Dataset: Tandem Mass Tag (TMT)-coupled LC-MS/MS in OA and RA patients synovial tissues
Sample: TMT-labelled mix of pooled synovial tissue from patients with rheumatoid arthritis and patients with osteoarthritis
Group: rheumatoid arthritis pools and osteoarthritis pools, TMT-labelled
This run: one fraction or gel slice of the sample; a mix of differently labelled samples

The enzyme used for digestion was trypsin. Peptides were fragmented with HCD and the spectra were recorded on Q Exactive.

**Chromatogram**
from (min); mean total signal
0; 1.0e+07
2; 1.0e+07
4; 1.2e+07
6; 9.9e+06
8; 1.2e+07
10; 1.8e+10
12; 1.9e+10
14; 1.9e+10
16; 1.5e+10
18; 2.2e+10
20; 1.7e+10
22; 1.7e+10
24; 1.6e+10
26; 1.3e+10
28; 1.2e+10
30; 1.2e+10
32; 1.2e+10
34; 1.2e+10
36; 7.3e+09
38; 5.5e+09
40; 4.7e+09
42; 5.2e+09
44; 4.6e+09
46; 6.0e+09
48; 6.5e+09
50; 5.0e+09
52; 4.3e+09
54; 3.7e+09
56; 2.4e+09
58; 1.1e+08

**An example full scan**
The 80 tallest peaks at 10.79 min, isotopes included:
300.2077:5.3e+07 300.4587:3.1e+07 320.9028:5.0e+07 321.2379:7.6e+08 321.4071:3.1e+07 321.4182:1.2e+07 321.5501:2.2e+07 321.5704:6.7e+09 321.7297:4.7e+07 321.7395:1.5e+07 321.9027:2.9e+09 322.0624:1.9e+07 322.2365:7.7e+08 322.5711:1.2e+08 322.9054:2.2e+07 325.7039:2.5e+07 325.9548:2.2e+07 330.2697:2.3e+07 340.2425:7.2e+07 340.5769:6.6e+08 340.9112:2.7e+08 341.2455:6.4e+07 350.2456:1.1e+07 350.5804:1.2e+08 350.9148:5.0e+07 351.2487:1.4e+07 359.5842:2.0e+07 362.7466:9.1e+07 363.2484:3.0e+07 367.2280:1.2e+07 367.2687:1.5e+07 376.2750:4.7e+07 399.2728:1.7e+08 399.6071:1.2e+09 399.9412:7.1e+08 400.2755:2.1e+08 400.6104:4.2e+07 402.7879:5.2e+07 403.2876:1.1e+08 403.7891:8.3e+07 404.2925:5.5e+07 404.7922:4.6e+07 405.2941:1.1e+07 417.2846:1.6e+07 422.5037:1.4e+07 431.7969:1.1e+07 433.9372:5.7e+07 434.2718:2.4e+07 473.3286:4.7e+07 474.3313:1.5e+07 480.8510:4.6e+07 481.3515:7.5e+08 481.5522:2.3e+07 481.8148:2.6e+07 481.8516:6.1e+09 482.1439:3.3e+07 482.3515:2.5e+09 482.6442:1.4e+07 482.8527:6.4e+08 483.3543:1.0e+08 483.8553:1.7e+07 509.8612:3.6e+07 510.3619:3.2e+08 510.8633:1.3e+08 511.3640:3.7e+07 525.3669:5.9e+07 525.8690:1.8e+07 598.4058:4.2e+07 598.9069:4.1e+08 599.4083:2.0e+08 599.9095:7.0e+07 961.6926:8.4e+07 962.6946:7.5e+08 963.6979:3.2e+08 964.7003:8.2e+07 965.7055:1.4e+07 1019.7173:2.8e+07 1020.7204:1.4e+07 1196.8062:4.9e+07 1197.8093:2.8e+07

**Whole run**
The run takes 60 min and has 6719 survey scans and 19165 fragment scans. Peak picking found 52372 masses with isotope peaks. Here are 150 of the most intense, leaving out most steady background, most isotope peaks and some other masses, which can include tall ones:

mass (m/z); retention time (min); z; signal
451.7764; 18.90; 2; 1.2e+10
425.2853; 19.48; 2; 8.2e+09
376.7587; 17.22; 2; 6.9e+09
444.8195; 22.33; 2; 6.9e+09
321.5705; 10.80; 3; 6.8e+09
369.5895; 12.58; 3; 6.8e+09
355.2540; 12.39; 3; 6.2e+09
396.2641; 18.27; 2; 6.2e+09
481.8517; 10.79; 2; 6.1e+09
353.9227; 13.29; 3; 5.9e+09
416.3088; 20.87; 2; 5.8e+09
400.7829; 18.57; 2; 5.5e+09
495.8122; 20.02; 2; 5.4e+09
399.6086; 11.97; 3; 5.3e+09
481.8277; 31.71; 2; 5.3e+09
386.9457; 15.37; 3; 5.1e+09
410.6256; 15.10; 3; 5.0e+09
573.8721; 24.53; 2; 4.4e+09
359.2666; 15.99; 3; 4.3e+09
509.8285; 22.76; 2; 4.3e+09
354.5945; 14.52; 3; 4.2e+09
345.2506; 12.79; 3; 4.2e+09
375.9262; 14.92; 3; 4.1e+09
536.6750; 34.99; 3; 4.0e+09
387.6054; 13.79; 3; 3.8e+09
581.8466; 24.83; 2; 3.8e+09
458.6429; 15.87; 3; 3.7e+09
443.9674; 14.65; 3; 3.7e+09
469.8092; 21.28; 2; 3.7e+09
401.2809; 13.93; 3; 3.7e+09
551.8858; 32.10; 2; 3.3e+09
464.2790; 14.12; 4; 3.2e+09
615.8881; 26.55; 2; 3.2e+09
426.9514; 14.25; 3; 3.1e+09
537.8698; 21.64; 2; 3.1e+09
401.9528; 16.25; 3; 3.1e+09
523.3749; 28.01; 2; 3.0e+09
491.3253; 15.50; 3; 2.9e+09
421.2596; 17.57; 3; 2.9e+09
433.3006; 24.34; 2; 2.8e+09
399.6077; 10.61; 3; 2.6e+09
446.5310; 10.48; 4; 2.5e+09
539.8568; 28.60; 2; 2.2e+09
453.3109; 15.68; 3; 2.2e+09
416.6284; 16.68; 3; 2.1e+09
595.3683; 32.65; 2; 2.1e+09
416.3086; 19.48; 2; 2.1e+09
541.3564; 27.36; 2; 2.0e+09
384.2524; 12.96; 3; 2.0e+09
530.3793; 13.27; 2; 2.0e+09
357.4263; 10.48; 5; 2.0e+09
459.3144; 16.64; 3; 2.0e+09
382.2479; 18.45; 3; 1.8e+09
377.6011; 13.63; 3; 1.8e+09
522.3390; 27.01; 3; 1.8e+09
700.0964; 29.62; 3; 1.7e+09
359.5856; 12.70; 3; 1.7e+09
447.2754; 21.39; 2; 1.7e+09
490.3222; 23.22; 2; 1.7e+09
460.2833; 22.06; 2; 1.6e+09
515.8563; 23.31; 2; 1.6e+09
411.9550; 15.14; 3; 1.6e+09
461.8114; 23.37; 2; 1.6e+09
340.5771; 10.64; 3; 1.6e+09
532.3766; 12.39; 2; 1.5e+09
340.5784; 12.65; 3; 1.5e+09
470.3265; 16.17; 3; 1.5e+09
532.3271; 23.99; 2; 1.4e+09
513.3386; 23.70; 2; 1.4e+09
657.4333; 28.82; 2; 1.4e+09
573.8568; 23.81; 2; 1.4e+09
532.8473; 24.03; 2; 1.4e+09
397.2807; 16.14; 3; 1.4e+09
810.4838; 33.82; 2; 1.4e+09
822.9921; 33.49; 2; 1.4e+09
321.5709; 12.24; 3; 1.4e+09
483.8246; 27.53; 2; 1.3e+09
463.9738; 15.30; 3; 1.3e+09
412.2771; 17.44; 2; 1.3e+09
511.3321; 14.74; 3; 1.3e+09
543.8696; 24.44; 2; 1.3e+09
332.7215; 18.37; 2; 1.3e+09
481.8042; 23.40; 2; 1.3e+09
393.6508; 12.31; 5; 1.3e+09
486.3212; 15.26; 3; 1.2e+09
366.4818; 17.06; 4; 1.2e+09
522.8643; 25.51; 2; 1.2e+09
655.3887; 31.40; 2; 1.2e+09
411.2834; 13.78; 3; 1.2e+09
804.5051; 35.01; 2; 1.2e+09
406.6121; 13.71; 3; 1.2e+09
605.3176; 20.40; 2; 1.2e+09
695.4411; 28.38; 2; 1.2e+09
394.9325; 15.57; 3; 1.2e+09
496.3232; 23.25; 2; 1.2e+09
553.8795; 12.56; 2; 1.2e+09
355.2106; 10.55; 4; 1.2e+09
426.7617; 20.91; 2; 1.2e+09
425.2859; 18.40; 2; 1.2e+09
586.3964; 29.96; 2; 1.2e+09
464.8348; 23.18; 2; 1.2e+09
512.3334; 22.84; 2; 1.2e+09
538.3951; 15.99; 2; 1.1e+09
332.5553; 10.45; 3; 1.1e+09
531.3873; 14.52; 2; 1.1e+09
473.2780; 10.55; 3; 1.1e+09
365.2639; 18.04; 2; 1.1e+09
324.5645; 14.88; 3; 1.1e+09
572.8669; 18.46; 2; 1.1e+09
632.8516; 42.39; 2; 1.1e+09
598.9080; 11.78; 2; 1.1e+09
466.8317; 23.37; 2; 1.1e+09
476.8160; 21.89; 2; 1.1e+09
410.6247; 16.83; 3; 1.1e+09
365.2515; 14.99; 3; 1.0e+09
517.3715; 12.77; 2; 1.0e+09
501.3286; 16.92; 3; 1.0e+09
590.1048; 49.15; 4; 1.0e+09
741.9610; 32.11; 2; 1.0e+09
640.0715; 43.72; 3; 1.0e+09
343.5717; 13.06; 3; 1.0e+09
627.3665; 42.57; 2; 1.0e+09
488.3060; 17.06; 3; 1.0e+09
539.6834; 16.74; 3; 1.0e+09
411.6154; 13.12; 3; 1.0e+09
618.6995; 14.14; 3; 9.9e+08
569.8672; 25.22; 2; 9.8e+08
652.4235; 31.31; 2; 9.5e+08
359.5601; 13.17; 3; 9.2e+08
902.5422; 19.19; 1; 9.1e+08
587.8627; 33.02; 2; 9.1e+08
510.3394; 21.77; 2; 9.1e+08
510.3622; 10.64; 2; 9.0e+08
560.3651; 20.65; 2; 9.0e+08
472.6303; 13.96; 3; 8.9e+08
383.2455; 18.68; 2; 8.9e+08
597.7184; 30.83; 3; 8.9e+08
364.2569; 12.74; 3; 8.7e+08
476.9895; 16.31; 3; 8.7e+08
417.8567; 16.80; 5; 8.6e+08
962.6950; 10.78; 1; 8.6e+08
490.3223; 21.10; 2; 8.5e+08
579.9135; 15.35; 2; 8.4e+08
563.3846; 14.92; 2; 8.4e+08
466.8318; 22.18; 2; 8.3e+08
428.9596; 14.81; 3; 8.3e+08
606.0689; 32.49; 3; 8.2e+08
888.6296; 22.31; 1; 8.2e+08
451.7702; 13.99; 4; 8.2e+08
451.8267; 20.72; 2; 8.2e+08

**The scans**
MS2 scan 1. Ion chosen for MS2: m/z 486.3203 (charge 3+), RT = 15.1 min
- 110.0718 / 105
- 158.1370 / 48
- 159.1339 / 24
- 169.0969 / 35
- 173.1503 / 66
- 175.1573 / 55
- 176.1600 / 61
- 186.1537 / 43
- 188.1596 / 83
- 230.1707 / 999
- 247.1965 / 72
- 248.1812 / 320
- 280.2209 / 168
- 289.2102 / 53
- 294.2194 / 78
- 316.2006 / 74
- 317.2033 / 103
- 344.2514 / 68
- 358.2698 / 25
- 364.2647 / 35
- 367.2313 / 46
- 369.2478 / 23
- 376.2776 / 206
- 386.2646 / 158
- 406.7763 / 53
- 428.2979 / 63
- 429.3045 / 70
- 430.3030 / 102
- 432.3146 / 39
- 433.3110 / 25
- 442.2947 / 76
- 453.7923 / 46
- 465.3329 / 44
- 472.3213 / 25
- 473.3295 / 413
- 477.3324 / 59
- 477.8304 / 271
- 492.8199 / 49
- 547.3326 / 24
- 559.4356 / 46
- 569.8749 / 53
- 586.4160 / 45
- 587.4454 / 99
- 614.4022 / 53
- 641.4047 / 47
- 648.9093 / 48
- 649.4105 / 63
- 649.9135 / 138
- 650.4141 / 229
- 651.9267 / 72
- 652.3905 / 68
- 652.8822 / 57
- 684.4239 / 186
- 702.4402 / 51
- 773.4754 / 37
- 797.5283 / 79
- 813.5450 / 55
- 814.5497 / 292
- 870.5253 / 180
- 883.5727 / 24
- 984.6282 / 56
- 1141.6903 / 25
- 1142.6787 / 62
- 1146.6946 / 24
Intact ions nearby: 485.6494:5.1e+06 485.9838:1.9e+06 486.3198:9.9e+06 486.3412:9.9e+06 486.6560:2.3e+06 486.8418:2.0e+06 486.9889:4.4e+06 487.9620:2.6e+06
Matched peaks: 230.1707 [intact tag]; 294.2194 [b1(2+)]; 358.2698 [y1-H2O]; 376.2776 [y1]; 406.7763 [b4(2+)]; 442.2947 [b5(2+)]; 473.3295 [y2]; 492.8199 [b6(2+)]; 559.4356 [a1]; 684.4239 [y5-H2O]; 702.4402 [y5]; 773.4754 [y6]; 870.5253 [y7]; 883.5727 [b5]; 984.6282 [b6]
Call: [+229.1629]-K[+229.1629]PAGATPK[+229.1629]
P(correct): 0.99

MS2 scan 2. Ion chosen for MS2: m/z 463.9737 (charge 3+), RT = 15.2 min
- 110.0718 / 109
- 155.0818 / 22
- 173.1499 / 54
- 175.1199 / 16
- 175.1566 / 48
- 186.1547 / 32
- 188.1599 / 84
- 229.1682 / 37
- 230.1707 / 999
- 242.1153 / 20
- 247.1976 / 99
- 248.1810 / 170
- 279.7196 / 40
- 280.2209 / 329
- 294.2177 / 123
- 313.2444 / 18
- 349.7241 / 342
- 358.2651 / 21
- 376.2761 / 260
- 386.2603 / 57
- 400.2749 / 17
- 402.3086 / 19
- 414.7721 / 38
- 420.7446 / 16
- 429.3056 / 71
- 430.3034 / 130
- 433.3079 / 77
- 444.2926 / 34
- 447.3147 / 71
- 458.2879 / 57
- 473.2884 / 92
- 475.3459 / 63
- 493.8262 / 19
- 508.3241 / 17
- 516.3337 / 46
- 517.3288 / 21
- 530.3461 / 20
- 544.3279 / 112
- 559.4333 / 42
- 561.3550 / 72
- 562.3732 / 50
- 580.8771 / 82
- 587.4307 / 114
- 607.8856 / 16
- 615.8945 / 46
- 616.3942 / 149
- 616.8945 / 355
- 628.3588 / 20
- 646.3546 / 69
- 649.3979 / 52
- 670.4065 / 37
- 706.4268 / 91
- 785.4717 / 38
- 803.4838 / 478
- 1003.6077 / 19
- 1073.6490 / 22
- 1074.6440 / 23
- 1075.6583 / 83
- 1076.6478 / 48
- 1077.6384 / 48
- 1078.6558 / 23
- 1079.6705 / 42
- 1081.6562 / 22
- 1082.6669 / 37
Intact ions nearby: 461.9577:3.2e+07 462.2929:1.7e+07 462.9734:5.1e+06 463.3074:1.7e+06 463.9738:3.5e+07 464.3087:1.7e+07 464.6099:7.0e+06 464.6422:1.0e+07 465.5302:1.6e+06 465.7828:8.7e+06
Matched peaks: 230.1707 [intact tag]; 242.1153 [internal PGS]; 294.2177 [b1(2+)]; 358.2651 [y1-H2O]; 376.2761 [y1]; 414.7721 [b4(2+)]; 458.2879 [b5(2+)]; 475.3459 [y2]; 559.4333 [a1]; 562.3732 [y3]; 587.4307 [b1]; 706.4268 [y5]; 785.4717 [y6-H2O]; 803.4838 [y6]
Call: [+229.1629]-K[+229.1629]PGSSVK[+229.1629]
P(correct): 0.99

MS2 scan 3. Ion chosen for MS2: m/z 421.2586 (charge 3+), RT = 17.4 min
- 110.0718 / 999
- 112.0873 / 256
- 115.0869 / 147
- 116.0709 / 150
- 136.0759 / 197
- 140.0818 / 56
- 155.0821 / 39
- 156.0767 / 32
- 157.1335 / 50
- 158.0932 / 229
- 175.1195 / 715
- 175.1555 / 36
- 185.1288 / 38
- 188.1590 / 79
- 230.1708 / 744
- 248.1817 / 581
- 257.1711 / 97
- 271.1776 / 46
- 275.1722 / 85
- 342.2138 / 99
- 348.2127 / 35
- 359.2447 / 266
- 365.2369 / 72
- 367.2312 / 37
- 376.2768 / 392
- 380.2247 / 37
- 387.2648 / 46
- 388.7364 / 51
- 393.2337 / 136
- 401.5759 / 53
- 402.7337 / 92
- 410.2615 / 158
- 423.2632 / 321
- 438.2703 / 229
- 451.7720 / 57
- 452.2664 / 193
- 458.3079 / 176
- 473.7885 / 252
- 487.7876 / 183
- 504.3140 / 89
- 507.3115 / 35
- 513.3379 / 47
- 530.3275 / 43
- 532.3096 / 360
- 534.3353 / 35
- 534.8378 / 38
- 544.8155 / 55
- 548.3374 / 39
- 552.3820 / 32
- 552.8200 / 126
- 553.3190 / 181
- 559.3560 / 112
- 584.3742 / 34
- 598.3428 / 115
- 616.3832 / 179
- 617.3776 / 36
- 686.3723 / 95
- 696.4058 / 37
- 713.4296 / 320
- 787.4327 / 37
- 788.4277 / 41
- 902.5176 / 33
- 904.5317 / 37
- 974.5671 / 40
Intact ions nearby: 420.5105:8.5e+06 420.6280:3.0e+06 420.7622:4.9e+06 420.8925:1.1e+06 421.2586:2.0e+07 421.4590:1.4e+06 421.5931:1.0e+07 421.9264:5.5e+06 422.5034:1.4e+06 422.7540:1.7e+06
Matched peaks: 112.0873 [immonium R-NH3]; 136.0759 [immonium Y]; 158.0932 [y1-NH3]; 175.1195 [y1]; 230.1708 [intact tag]; 271.1776 [y2-NH3]; 275.1722 [b2(2+)]; 342.2138 [y3-NH3]; 348.2127 [y7-H2O(2+)]; 359.2447 [y3]; 365.2369 [a1]; 393.2337 [b1]; 402.7337 [b5(2+)]; 452.2664 [b6(2+)]; 458.3079 [y4]; 487.7876 [b7(2+)]; 532.3096 [b2-NH3]; 559.3560 [y5]; 616.3832 [y6]; 686.3723 [b4-NH3]; 696.4058 [y7-NH3]; 713.4296 [y7]; 787.4327 [b5-NH3]; 974.5671 [b7]
Call: [+229.1629]-YRPGTVALR
P(correct): 0.99

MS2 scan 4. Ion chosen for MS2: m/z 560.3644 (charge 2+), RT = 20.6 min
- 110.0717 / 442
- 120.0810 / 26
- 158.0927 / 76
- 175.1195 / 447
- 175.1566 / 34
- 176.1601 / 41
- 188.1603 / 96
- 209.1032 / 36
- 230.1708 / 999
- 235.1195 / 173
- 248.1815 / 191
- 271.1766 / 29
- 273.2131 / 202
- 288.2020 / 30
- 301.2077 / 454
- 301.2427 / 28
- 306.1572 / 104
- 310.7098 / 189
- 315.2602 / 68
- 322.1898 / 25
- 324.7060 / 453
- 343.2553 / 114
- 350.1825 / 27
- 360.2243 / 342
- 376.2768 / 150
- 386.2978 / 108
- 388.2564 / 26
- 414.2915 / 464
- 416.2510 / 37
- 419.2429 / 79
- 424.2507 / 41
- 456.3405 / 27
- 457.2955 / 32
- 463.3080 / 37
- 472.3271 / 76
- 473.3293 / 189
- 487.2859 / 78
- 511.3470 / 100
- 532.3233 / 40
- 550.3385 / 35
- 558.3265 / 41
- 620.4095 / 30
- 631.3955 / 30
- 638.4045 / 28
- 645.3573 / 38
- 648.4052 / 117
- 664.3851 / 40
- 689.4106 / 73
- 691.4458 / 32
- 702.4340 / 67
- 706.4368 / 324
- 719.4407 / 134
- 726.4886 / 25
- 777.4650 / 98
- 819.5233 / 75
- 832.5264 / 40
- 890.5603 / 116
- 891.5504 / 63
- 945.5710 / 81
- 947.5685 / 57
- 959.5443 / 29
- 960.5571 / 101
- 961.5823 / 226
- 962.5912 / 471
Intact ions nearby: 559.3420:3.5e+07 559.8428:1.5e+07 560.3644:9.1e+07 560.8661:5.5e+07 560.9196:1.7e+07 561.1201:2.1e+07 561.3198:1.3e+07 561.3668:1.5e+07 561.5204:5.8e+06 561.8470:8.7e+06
Matched peaks: 110.0717 [immonium H]; 158.0927 [y1-NH3]; 175.1195 [y1]; 209.1032 [internal HA]; 230.1708 [intact tag]; 235.1195 [internal PH]; 271.1766 [y2-NH3]; 273.2131 [a1]; 288.2020 [y2]; 301.2077 [b1]; 306.1572 [internal PHA]; 322.1898 [internal HAI]; 324.7060 [b4(2+)]; 360.2243 [b5(2+)]; 386.2978 [a2]; 414.2915 [b2]; 419.2429 [internal LPHA]; 472.3271 [y4]; 511.3470 [b3]; 532.3233 [internal PHAIL]; 620.4095 [a4]; 648.4052 [b4]; 689.4106 [y6-NH3]; 691.4458 [a5]; 706.4368 [y6]; 719.4407 [b5]; 819.5233 [y7]; 832.5264 [b6]
Call: [+229.1629]-ALPHAILR
P(correct): 0.99

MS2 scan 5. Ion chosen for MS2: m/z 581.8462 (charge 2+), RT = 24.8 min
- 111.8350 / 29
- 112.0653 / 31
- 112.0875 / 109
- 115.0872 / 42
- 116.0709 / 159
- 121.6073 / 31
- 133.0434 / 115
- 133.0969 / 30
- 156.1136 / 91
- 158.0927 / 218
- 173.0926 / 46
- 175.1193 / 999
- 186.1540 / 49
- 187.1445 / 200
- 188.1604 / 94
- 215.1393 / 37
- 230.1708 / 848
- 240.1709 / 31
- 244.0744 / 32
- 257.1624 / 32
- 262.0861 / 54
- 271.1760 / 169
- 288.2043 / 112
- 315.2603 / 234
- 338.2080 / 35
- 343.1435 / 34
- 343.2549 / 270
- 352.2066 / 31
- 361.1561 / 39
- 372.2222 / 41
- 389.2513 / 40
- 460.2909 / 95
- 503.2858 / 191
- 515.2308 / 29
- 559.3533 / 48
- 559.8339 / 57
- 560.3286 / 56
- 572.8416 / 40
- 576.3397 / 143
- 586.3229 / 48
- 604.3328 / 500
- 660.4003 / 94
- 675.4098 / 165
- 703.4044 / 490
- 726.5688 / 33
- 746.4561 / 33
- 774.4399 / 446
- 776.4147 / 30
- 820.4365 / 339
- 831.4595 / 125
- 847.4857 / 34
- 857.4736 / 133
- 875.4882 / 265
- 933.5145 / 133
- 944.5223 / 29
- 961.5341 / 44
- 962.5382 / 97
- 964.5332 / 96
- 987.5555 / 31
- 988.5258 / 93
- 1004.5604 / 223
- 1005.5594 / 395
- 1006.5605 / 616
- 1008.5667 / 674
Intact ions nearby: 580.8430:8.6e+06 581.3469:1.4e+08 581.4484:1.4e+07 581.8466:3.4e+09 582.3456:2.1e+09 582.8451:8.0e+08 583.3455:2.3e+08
Matched peaks: 112.0875 [immonium R-NH3]; 133.0434 [immonium C(cam)]; 158.0927 [y1-NH3]; 173.0926 [internal AT]; 175.1193 [y1]; 187.1445 [internal TL-CO]; 215.1393 [internal TL]; 230.1708 [intact tag]; 244.0744 [internal C[+57.0215]T-H2O]; 262.0861 [internal C[+57.0215]T]; 271.1760 [y2-NH3]; 288.2043 [y2]; 315.2603 [a1]; 343.1435 [internal C[+57.0215]TV-H2O]; 343.2549 [b1]; 361.1561 [internal C[+57.0215]TV]; 372.2222 [y3-NH3]; 389.2513 [y3]; 460.2909 [y4]; 503.2858 [b2]; 559.3533 [y5]; 572.8416 [precursor-H2O(2+)]; 576.3397 [a3]; 586.3229 [b3-H2O]; 604.3328 [b3]; 660.4003 [y6]; 675.4098 [a4]; 703.4044 [b4]; 774.4399 [b5]; 820.4365 [y7]; 857.4736 [b6-H2O]; 875.4882 [b6]
Call: [+229.1629]-LC[+57.0215]TVATLR
P(correct): 0.99

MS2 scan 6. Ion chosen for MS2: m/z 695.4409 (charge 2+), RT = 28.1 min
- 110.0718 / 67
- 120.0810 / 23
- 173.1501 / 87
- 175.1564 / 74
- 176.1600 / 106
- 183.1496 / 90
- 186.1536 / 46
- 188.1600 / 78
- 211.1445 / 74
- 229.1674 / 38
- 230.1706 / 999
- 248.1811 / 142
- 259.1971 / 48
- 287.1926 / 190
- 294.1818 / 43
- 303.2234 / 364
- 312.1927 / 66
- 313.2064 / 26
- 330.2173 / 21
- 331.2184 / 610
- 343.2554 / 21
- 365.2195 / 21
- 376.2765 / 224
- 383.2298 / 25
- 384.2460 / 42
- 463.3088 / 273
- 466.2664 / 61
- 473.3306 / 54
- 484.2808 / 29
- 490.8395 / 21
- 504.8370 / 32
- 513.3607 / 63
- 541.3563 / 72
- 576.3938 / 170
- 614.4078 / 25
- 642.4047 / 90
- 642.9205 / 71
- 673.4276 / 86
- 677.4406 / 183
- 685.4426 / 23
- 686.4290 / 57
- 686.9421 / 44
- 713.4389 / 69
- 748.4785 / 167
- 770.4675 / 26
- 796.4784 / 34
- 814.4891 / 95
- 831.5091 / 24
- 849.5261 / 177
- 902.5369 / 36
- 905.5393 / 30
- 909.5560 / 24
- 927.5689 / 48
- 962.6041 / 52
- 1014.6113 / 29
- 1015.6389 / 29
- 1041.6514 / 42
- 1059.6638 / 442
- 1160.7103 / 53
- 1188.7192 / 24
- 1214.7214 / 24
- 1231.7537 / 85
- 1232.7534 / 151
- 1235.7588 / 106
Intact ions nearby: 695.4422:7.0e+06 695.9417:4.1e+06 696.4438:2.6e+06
Matched peaks: 183.1496 [internal PL-CO]; 211.1445 [internal PL]; 230.1706 [intact tag]; 294.1818 [internal PLT-H2O]; 303.2234 [a1]; 312.1927 [internal PLT]; 330.2173 [y4-H2O(2+)]; 331.2184 [b1]; 376.2765 [y1]; 383.2298 [internal PLTA]; 463.3088 [y2]; 484.2808 [internal PLTAT]; 513.3607 [a3]; 541.3563 [b3]; 576.3938 [y3]; 614.4078 [a4]; 642.4047 [b4]; 677.4406 [y4]; 685.4426 [a5]; 686.4290 [precursor-H2O(2+)]; 713.4389 [b5]; 748.4785 [y5]; 796.4784 [b6-H2O]; 814.4891 [b6]; 831.5091 [y6-H2O]; 849.5261 [y6]; 909.5560 [b7-H2O]; 927.5689 [b7]; 962.6041 [y7]; 1014.6113 [b8]; 1041.6514 [y8-H2O]; 1059.6638 [y8]
Call: [+229.1629]-TPLTATLSK[+229.1629]
P(correct): 0.99

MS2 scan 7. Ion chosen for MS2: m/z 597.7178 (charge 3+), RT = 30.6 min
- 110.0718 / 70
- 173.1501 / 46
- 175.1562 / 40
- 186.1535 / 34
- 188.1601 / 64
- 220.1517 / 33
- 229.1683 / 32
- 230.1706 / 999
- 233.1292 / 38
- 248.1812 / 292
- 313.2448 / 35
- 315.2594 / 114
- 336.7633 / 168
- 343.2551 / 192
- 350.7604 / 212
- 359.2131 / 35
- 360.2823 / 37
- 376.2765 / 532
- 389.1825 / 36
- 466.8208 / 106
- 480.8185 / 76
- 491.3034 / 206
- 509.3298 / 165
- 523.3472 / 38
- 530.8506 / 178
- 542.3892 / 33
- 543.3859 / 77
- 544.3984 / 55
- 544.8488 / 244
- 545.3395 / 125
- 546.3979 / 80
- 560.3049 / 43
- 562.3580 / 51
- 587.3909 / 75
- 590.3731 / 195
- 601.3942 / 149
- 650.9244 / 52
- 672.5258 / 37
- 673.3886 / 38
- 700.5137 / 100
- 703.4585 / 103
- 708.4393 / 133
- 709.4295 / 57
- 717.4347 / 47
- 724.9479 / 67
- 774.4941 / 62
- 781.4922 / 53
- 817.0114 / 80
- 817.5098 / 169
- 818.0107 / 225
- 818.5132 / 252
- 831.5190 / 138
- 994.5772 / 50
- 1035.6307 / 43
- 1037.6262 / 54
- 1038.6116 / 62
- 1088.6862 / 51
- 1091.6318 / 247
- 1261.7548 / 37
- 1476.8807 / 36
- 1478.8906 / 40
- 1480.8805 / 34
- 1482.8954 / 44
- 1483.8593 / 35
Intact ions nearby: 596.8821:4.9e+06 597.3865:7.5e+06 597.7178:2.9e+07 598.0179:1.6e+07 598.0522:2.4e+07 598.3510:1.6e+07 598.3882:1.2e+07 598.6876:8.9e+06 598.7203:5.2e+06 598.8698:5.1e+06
Matched peaks: 230.1706 [intact tag]; 315.2594 [a1]; 343.2551 [b1]; 350.7604 [b2(2+)]; 376.2765 [y1]; 389.1825 [internal PYGA]; 480.8185 [b4(2+)]; 491.3034 [y2]; 509.3298 [b5(2+)]; 544.8488 [b6(2+)]; 590.3731 [y3]; 601.3942 [b7(2+)]; 650.9244 [b8(2+)]; 700.5137 [b2]; 703.4585 [y4]; 708.4393 [b9(2+)]; 724.9479 [y9(2+)]; 774.4941 [y5]; 831.5190 [y6]; 994.5772 [y7]; 1088.6862 [b6]; 1091.6318 [y8]
Call: [+229.1629]-LK[+229.1629]PYGALVDK[+229.1629]
P(correct): 0.99

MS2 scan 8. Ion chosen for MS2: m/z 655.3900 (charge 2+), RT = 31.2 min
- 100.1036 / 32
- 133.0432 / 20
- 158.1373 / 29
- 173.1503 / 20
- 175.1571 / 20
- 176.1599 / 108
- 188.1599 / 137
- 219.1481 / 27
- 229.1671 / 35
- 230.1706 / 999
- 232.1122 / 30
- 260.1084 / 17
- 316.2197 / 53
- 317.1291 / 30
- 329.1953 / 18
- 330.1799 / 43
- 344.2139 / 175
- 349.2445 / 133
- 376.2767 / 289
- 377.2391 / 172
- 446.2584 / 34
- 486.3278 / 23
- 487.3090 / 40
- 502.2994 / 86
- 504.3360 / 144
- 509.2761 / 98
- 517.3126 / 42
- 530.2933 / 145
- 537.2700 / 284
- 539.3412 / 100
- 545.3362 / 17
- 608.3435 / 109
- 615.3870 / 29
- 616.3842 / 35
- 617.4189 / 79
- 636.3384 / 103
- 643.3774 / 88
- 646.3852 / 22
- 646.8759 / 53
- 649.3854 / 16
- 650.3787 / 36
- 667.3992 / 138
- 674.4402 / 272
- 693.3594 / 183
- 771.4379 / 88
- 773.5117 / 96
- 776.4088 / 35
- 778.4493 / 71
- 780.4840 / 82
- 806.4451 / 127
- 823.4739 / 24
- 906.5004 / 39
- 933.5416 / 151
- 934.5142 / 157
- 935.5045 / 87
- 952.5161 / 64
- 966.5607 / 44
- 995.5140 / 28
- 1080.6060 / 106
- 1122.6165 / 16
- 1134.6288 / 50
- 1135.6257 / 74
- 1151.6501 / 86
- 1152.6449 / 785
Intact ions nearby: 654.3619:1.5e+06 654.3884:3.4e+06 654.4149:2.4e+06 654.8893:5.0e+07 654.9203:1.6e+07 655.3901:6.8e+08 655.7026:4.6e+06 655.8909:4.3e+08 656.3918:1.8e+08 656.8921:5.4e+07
Matched peaks: 133.0432 [immonium C(cam)]; 230.1706 [intact tag]; 317.1291 [internal C[+57.0215]VG]; 349.2445 [a1]; 376.2767 [y1]; 377.2391 [b1]; 486.3278 [y2-H2O]; 487.3090 [y2-NH3]; 504.3360 [y2]; 509.2761 [a2]; 537.2700 [b2]; 608.3435 [a3]; 617.4189 [y3]; 636.3384 [b3]; 646.3852 [precursor-H2O(2+)]; 646.8759 [precursor-NH3(2+)]; 674.4402 [y4]; 693.3594 [b4]; 773.5117 [y5]; 778.4493 [a5]; 806.4451 [b5]; 933.5416 [y6]
Call: [+229.1629]-FC[+57.0215]VGLQK[+229.1629]
P(correct): 0.99

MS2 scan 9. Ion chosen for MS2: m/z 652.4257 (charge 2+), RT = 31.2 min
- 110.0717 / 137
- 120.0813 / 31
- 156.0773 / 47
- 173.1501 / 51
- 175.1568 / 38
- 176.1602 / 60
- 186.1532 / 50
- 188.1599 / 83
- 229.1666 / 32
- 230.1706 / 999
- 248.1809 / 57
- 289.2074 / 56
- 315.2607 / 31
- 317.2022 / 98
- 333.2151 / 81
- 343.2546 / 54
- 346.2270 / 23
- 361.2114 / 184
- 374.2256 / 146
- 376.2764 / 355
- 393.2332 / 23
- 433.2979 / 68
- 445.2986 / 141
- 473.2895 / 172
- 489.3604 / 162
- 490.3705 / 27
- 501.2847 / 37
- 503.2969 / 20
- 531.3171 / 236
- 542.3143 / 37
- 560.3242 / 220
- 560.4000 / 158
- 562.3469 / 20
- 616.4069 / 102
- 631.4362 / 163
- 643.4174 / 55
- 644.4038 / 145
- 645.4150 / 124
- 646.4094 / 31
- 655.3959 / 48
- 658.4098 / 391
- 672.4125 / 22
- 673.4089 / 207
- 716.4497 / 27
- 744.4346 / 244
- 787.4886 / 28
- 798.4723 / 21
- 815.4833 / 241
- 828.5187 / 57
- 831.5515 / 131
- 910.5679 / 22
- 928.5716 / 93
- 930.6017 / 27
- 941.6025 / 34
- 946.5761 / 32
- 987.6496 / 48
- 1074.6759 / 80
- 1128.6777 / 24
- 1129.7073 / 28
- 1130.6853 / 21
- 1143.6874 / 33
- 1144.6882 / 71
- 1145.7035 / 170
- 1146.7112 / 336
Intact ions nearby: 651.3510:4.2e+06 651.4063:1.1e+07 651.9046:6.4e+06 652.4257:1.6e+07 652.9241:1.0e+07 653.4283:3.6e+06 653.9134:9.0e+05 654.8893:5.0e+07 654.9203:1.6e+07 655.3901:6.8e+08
Matched peaks: 230.1706 [intact tag]; 289.2074 [a1]; 317.2022 [b1]; 346.2270 [a2]; 374.2256 [b2]; 376.2764 [y1]; 445.2986 [a3]; 473.2895 [b3]; 489.3604 [y2]; 542.3143 [b4-H2O]; 560.3242 [b4]; 560.4000 [y3]; 631.4362 [y4]; 643.4174 [precursor-H2O(2+)]; 645.4150 [a5]; 655.3959 [b5-H2O]; 673.4089 [b5]; 787.4886 [a7]; 815.4833 [b7]; 831.5515 [y6]; 910.5679 [b8-H2O]; 928.5716 [b8]; 987.6496 [y8]
Call: [+229.1629]-SGVSLAALK[+229.1629]
P(correct): 0.99

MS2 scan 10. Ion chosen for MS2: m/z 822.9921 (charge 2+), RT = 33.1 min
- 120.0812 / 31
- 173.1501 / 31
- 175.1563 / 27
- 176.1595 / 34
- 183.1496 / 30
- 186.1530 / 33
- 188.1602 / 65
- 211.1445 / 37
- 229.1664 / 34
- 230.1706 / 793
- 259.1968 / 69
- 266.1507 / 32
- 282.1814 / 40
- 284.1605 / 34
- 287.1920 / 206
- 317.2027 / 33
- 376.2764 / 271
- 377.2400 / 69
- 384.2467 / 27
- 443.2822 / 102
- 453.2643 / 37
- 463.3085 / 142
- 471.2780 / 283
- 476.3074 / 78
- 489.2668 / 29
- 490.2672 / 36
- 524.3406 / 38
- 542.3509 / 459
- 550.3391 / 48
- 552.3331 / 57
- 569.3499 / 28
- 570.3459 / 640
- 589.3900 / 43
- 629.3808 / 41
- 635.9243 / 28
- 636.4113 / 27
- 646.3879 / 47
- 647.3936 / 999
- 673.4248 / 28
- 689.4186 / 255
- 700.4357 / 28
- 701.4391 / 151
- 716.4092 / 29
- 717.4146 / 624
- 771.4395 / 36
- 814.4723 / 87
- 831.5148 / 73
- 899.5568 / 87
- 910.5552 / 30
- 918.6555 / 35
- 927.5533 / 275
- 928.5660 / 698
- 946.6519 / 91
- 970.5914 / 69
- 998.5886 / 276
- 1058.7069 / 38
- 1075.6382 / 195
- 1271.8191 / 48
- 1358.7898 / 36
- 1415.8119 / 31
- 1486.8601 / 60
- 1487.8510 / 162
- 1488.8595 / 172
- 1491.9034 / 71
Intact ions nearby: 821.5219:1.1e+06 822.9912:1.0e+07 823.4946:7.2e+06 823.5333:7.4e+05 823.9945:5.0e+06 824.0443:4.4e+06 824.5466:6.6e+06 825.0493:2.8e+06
Matched peaks: 120.0812 [immonium F]; 183.1496 [internal PL-CO]; 211.1445 [internal PL]; 230.1706 [intact tag]; 259.1968 [a1]; 266.1507 [internal PSV-H2O]; 282.1814 [internal PLA]; 284.1605 [internal PSV]; 287.1920 [b1]; 376.2764 [y1]; 384.2467 [b2]; 443.2822 [a3]; 453.2643 [b3-H2O]; 463.3085 [y2]; 471.2780 [b3]; 542.3509 [a4]; 550.3391 [y3]; 552.3331 [b4-H2O]; 570.3459 [b4]; 629.3808 [y4-H2O]; 647.3936 [y4]; 689.4186 [a5]; 717.4146 [b5]; 814.4723 [b6]; 831.5148 [y6]; 899.5568 [a7]; 910.5552 [y7-H2O]; 927.5533 [b7]; 928.5660 [y7]; 970.5914 [a8]; 998.5886 [b8]; 1075.6382 [y8]; 1358.7898 [y11]
Call: [+229.1629]-GPSVFPLAPSSK[+229.1629]
P(correct): 0.99

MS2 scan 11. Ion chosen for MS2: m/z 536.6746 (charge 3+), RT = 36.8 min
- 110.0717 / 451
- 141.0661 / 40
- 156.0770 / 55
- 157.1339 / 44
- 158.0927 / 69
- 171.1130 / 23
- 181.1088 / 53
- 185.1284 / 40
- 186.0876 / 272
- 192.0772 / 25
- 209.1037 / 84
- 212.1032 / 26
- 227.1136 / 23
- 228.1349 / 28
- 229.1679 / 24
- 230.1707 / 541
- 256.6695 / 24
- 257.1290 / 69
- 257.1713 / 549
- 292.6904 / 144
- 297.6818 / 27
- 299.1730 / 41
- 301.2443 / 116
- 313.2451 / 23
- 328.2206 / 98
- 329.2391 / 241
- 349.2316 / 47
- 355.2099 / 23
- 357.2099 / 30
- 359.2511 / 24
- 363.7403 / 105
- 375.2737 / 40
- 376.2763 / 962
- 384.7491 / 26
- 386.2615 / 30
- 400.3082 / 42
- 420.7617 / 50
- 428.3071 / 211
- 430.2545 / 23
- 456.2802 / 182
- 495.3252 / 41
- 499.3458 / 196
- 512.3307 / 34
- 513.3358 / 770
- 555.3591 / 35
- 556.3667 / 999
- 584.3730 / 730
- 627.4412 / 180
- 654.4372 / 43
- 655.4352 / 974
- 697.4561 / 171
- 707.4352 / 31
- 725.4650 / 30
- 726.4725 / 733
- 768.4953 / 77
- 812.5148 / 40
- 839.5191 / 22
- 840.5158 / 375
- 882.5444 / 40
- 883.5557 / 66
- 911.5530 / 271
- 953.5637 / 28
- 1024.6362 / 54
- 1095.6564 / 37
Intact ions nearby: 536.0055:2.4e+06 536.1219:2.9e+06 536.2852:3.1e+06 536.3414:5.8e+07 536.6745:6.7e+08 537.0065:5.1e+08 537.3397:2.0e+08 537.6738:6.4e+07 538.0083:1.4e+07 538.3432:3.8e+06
Matched peaks: 110.0717 [immonium H]; 157.1339 [internal AL-CO]; 158.0927 [internal AN-CO]; 171.1130 [internal VA]; 181.1088 [internal AH-CO]; 185.1284 [internal AL]; 186.0876 [internal AN]; 209.1037 [internal AH]; 228.1349 [internal VAG]; 230.1707 [intact tag]; 257.1713 [y2(2+)]; 292.6904 [y3(2+)]; 299.1730 [internal NAL]; 301.2443 [a1]; 329.2391 [b1]; 349.2316 [y4(2+)]; 359.2511 [y1-NH3]; 376.2763 [y1]; 384.7491 [y5(2+)]; 400.3082 [a2]; 428.3071 [b2]; 495.3252 [y2-H2O]; 499.3458 [b3]; 513.3358 [y2]; 556.3667 [b4]; 584.3730 [y3]; 627.4412 [a5]; 655.4352 [b5]; 697.4561 [y4]; 726.4725 [b6]; 768.4953 [y5]; 812.5148 [a7]; 840.5158 [b7]; 882.5444 [y6]; 883.5557 [a8]; 911.5530 [b8]; 1024.6362 [b9]
Call: [+229.1629]-VVAGVANALAHK[+229.1629]
P(correct): 0.99

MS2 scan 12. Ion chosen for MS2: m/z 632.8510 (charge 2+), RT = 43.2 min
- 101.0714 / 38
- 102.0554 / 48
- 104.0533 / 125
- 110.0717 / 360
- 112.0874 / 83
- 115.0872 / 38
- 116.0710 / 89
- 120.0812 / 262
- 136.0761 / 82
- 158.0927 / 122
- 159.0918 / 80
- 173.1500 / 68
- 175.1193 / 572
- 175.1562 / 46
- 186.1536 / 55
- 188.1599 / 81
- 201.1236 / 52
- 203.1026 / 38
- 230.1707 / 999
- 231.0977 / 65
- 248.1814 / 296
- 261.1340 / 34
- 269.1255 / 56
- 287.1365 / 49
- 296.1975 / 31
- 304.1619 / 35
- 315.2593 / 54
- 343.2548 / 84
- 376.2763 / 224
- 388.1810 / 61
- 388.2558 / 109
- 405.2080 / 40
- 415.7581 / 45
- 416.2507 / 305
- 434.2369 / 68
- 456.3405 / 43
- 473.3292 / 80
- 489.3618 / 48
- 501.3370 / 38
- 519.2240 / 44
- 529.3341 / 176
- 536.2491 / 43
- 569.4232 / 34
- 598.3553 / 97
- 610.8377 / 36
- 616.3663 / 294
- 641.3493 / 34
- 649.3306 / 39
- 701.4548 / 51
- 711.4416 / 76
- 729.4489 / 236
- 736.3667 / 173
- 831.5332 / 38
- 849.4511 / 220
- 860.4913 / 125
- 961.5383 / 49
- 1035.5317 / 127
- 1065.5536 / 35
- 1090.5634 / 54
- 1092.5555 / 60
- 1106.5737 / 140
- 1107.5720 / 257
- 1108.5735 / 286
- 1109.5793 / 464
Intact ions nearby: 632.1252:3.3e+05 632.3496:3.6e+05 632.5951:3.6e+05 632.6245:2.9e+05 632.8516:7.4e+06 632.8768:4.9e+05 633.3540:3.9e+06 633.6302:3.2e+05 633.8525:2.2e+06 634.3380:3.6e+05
Matched peaks: 102.0554 [immonium E]; 104.0533 [immonium M]; 112.0874 [immonium R-NH3]; 158.0927 [y1-NH3]; 159.0918 [immonium W]; 175.1193 [y1]; 230.1707 [intact tag]; 287.1365 [y2-NH3]; 304.1619 [y2]; 388.1810 [y3-NH3]; 388.2558 [a1]; 405.2080 [y3]; 416.2507 [b1]; 501.3370 [a2]; 519.2240 [y4-NH3]; 529.3341 [b2]; 536.2491 [y4]; 598.3553 [b3-H2O]; 616.3663 [b3]; 649.3306 [y5]; 701.4548 [a4]; 711.4416 [b4-H2O]; 729.4489 [b4]; 736.3667 [y6]; 849.4511 [y7]; 860.4913 [b5]; 961.5383 [b6]
Call: [+229.1629]-WISIMTER
P(correct): 0.99

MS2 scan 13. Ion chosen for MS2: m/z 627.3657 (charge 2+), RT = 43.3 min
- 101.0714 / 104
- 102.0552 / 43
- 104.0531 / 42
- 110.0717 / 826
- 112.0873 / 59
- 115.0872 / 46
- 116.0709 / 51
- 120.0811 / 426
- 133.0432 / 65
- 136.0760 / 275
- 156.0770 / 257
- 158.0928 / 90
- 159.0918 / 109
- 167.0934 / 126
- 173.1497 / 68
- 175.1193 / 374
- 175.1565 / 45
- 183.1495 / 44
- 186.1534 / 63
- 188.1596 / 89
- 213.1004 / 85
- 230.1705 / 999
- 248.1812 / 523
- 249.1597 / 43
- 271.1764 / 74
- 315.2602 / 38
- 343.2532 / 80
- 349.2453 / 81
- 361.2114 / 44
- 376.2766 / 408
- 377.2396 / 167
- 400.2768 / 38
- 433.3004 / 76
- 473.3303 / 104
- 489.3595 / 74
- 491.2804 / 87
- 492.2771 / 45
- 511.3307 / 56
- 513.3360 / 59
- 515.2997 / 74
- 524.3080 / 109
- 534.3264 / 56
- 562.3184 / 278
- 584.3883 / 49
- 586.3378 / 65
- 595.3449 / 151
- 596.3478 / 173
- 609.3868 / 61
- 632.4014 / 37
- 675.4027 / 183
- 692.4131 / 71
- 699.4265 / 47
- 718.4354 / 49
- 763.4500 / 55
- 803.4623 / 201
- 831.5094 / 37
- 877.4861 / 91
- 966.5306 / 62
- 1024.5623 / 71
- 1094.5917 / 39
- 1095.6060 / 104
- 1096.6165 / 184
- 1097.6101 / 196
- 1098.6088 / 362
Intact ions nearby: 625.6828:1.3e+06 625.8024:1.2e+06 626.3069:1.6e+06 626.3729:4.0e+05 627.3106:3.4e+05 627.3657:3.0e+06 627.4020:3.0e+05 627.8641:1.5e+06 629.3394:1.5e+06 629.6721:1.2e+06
Matched peaks: 101.0714 [immonium Q]; 112.0873 [immonium R-NH3]; 120.0811 [immonium F]; 136.0760 [immonium Y]; 158.0928 [y1-NH3]; 175.1193 [y1]; 230.1705 [intact tag]; 271.1764 [y2-NH3]; 349.2453 [a1]; 377.2396 [b1]; 491.2804 [b2]; 534.3264 [a3]; 562.3184 [b3]; 675.4027 [b4]; 692.4131 [y5]; 763.4500 [y6]; 803.4623 [b5]; 877.4861 [y7]; 966.5306 [b6]
Call: [+229.1629]-FNALQYLR
P(correct): 0.99

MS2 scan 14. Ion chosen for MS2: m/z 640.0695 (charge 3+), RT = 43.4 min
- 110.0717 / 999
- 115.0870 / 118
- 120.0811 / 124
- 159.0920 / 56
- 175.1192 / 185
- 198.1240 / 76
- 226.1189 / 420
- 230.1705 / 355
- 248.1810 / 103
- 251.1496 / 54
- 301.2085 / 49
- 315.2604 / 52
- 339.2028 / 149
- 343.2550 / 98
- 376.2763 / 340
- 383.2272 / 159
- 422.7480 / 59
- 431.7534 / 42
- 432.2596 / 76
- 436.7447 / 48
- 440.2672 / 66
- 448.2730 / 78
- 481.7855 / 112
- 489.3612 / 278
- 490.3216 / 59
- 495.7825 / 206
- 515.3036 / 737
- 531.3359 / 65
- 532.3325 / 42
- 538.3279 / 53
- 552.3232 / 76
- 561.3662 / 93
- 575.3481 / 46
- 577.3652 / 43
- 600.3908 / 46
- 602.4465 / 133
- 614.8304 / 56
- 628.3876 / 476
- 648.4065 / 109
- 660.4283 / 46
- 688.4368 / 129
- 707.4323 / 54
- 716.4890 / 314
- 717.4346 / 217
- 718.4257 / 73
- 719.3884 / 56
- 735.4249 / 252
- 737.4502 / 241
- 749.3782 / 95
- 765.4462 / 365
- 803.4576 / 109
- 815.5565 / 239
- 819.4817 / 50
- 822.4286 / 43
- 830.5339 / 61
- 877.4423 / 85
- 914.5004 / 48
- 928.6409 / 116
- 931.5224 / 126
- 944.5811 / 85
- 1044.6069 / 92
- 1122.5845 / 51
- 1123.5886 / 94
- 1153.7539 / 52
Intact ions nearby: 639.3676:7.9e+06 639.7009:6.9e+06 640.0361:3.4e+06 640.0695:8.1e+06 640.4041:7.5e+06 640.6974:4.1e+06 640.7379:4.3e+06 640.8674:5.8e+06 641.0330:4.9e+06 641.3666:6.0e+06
Matched peaks: 110.0717 [immonium H]; 198.1240 [internal PQ-CO]; 226.1189 [internal PQ]; 230.1705 [intact tag]; 251.1496 [internal LH]; 315.2604 [a1]; 339.2028 [internal PQI]; 343.2550 [b1]; 376.2763 [y1]; 383.2272 [b5(2+)]; 422.7480 [b6-H2O(2+)]; 431.7534 [b6(2+)]; 489.3612 [y2]; 495.7825 [b7(2+)]; 515.3036 [b3]; 552.3232 [b8(2+)]; 600.3908 [a4]; 602.4465 [y3]; 628.3876 [b4]; 716.4890 [y4]; 737.4502 [a5]; 765.4462 [b5]; 815.5565 [y5]; 928.6409 [y6]; 1153.7539 [y8]
Call: [+229.1629]-IGDLHPQIVNLLK[+229.1629]
P(correct): 0.99

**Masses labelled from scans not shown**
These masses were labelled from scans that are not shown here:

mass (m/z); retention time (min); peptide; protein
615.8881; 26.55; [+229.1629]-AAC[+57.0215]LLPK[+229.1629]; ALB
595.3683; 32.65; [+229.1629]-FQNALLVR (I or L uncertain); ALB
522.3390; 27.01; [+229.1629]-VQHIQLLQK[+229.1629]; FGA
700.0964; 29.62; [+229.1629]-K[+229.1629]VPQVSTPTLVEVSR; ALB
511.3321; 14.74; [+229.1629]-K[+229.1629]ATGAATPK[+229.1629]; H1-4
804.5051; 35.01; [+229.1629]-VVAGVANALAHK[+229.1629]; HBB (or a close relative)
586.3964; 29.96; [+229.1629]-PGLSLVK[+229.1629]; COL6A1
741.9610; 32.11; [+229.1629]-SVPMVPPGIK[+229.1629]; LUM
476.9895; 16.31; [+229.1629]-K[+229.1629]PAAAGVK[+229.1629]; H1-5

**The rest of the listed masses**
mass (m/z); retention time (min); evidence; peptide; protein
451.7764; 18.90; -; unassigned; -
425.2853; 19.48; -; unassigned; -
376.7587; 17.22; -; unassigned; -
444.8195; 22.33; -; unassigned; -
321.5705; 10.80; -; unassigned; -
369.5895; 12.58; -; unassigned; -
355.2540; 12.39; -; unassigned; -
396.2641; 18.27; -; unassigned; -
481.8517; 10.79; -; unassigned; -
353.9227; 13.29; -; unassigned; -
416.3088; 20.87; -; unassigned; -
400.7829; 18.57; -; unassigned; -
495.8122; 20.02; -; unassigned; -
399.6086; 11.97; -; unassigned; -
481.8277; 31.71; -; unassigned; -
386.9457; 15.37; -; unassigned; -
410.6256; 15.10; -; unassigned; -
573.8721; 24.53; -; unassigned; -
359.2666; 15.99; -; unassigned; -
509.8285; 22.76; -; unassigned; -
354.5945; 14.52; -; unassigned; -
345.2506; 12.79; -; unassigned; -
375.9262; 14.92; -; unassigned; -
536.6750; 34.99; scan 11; [+229.1629]-VVAGVANALAHK[+229.1629]; HBB (or a close relative)
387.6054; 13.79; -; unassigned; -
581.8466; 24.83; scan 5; [+229.1629]-LC[+57.0215]TVATLR; ALB
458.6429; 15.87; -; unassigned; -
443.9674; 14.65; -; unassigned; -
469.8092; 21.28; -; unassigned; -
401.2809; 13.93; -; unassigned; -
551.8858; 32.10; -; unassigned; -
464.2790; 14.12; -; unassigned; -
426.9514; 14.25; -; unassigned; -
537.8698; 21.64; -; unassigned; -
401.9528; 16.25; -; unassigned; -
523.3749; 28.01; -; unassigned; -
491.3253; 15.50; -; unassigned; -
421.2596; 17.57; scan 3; [+229.1629]-YRPGTVALR; H3-3A (or a close relative)
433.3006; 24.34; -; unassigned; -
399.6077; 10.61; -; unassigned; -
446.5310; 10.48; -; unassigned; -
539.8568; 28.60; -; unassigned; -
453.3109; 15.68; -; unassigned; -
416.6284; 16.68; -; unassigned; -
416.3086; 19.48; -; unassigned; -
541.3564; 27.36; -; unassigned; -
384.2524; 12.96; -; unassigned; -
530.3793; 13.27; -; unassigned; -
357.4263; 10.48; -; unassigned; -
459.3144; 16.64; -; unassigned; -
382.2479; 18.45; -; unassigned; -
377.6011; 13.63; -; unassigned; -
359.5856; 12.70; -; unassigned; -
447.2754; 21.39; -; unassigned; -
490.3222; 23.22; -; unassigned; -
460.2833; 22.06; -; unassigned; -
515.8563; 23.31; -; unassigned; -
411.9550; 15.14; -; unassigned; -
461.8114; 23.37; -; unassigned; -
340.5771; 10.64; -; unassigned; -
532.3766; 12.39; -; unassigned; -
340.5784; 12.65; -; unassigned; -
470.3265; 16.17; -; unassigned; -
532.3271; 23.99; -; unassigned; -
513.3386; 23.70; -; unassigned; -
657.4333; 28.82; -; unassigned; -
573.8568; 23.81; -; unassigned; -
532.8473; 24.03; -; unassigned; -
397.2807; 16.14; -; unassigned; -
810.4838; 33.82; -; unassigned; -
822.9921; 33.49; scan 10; [+229.1629]-GPSVFPLAPSSK[+229.1629]; Immunoglobulin gamma-1 heavy chain (P0DOX5) (or a close relative)
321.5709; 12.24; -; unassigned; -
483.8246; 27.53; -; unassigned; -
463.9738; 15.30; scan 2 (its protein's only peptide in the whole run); [+229.1629]-K[+229.1629]PGSSVK[+229.1629]; IGHV1-69D (or a close relative) (rests on one peptide)
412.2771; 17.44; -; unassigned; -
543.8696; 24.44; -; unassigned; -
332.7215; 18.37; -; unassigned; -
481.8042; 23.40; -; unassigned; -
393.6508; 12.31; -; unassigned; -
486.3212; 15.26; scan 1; [+229.1629]-K[+229.1629]PAGATPK[+229.1629]; H1-5
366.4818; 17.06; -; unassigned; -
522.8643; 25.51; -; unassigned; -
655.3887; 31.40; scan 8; [+229.1629]-FC[+57.0215]VGLQK[+229.1629]; CKM
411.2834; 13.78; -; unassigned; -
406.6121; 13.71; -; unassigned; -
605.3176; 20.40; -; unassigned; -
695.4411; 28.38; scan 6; [+229.1629]-TPLTATLSK[+229.1629]; IGHA1
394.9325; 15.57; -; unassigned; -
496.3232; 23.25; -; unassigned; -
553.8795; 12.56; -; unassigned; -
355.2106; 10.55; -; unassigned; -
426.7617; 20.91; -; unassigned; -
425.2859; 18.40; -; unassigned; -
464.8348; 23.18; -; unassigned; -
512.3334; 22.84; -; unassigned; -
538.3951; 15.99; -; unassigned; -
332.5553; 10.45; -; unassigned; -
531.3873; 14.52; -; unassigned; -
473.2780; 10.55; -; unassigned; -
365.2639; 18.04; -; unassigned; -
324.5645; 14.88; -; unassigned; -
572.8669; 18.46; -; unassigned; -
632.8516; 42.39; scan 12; [+229.1629]-WISIMTER; ANXA2 (or a close relative)
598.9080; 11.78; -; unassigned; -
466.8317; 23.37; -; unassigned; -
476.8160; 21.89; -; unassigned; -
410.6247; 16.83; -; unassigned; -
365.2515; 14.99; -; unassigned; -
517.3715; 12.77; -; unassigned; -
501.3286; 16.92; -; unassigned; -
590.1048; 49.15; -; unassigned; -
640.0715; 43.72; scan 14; [+229.1629]-IGDLHPQIVNLLK[+229.1629]; COL6A3
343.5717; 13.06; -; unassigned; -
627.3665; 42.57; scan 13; [+229.1629]-FNALQYLR; LUM
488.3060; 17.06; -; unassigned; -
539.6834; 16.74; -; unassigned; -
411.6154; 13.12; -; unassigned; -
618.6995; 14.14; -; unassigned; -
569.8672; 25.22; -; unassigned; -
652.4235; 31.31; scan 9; [+229.1629]-SGVSLAALK[+229.1629]; H1-4 (or a close relative)
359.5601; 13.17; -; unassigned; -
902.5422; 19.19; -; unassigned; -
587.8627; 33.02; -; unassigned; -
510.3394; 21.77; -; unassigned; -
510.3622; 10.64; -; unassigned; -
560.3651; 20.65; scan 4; [+229.1629]-ALPHAILR; ACTG1 (or a close relative)
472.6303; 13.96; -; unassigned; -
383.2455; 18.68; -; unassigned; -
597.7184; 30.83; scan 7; [+229.1629]-LK[+229.1629]PYGALVDK[+229.1629]; COL6A1
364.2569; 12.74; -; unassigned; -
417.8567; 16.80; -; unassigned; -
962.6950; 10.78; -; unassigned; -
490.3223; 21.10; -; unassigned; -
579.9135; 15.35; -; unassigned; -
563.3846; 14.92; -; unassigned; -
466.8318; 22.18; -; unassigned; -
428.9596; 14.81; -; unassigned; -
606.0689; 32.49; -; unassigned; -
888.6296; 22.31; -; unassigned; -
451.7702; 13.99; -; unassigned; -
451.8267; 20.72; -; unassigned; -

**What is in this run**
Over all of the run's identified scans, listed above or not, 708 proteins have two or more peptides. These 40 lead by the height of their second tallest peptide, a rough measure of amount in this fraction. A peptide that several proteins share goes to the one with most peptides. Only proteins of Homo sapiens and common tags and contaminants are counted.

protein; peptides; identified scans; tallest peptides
Albumin (ALB, P02768); 37; 107; 3.8e+09 3.2e+09 2.1e+09
Histone H2A type 1-A (H2AC1, Q96QV6) (or a close relative); 6; 12; 2.2e+09 1.1e+09 7.3e+08
Hemoglobin subunit beta (HBB, P68871); 13; 50; 4.0e+09 1.0e+09 3.8e+08
Lumican (LUM, P51884); 8; 16; 1.0e+09 1.0e+09 4.5e+08
Histone H1.4 (H1-4, P10412); 6; 9; 1.3e+09 9.5e+08 3.3e+08
Collagen alpha-1(VI) chain (COL6A1, P12109); 14; 31; 1.2e+09 8.9e+08 5.7e+08
Histone H1.5 (H1-5, P16401); 5; 7; 1.2e+09 8.7e+08 3.2e+07
Collagen alpha-3(VI) chain (COL6A3, P12111); 42; 85; 1.0e+09 7.8e+08 5.4e+08
Fibronectin (FN1, P02751); 19; 30; 8.1e+08 7.1e+08 1.8e+08
Immunoglobulin gamma-1 heavy chain (P0DOX5); 24; 43; 1.4e+09 6.5e+08 4.4e+08
Elongation factor 1-alpha 1 (EEF1A1, P68104) (or a close relative); 5; 7; 6.7e+08 6.5e+08 1.1e+08
Mimecan (OGN, P20774); 8; 16; 6.6e+08 6.4e+08 2.3e+08
Immunoglobulin heavy constant alpha 1 (IGHA1, P01876); 5; 9; 1.2e+09 6.2e+08 1.5e+08
Biglycan (BGN, P21810); 6; 22; 7.2e+08 6.1e+08 1.2e+08
Alpha-1-antitrypsin (SERPINA1, P01009); 10; 20; 8.0e+08 4.7e+08 2.6e+08
Hemoglobin subunit alpha (HBA1, P69905); 12; 22; 4.7e+08 4.5e+08 3.5e+08
14-3-3 protein epsilon (YWHAE, P62258) (or a close relative); 2; 8; 5.8e+08 4.4e+08
Haptoglobin (HP, P00738); 5; 9; 5.6e+08 4.3e+08 8.6e+07
Collagen alpha-2(VI) chain (COL6A2, P12110); 11; 28; 4.1e+08 3.9e+08 1.9e+08
Myosin-1 (MYH1, P12882); 9; 16; 4.8e+08 3.8e+08 3.4e+08
Pyruvate kinase PKM (PKM, P14618); 8; 14; 4.7e+08 3.8e+08 2.1e+07
Glyceraldehyde-3-phosphate dehydrogenase (GAPDH, P04406); 10; 16; 5.1e+08 3.6e+08 3.5e+08
Fibrinogen alpha chain (FGA, P02671); 5; 12; 1.8e+09 3.0e+08 2.6e+08
Alpha-2-macroglobulin (A2M, P01023); 14; 21; 3.9e+08 2.5e+08 4.3e+07
Collagen alpha-1(XIV) chain (COL14A1, Q05707); 10; 22; 2.6e+08 2.4e+08 9.6e+07
Histone H1.2 (H1-2, P16403); 4; 6; 1.3e+09 2.3e+08 1.1e+07
Histone H4 (H4C1, P62805); 3; 11; 5.2e+08 2.1e+08 1.6e+08
Myosin-7 (MYH7, P12883); 11; 16; 2.6e+08 1.9e+08 1.1e+08
Protein disulfide-isomerase A3 (PDIA3, P30101); 5; 6; 3.1e+08 1.9e+08 2.7e+07
Hemopexin (HPX, P02790); 4; 10; 2.2e+08 1.8e+08 1.3e+08
Actin, cytoplasmic 2 (ACTG1, P63261) (or a close relative); 8; 12; 9.0e+08 1.7e+08 2.1e+07
Histone H2B type 1-D (H2BC5, P58876) (or a close relative); 3; 12; 6.7e+08 1.7e+08 5.4e+06
Annexin A6 (ANXA6, P08133); 6; 8; 2.2e+08 1.7e+08 1.2e+08
Immunoglobulin heavy constant mu (IGHM, P01871); 8; 11; 2.6e+08 1.6e+08 1.1e+08
Moesin (MSN, P26038); 5; 8; 3.8e+08 1.6e+08 1.3e+08
Aldo-keto reductase family 1 member C1 (AKR1C1, Q04828); 6; 7; 1.9e+08 1.6e+08 7.2e+07
Isoform 1 of Four and a half LIM domains protein 1 (FHL1, Q13642-1) (or a close relative); 2; 3; 5.1e+08 1.5e+08
Myosin-9 (MYH9, P35579); 10; 16; 1.4e+08 1.4e+08 5.9e+07
Ubiquitin-like modifier-activating enzyme 1 (UBA1, P22314); 5; 8; 1.5e+08 1.4e+08 3.1e+07
Complement C3 (C3, P01024); 13; 18; 2.3e+08 1.3e+08 1.1e+08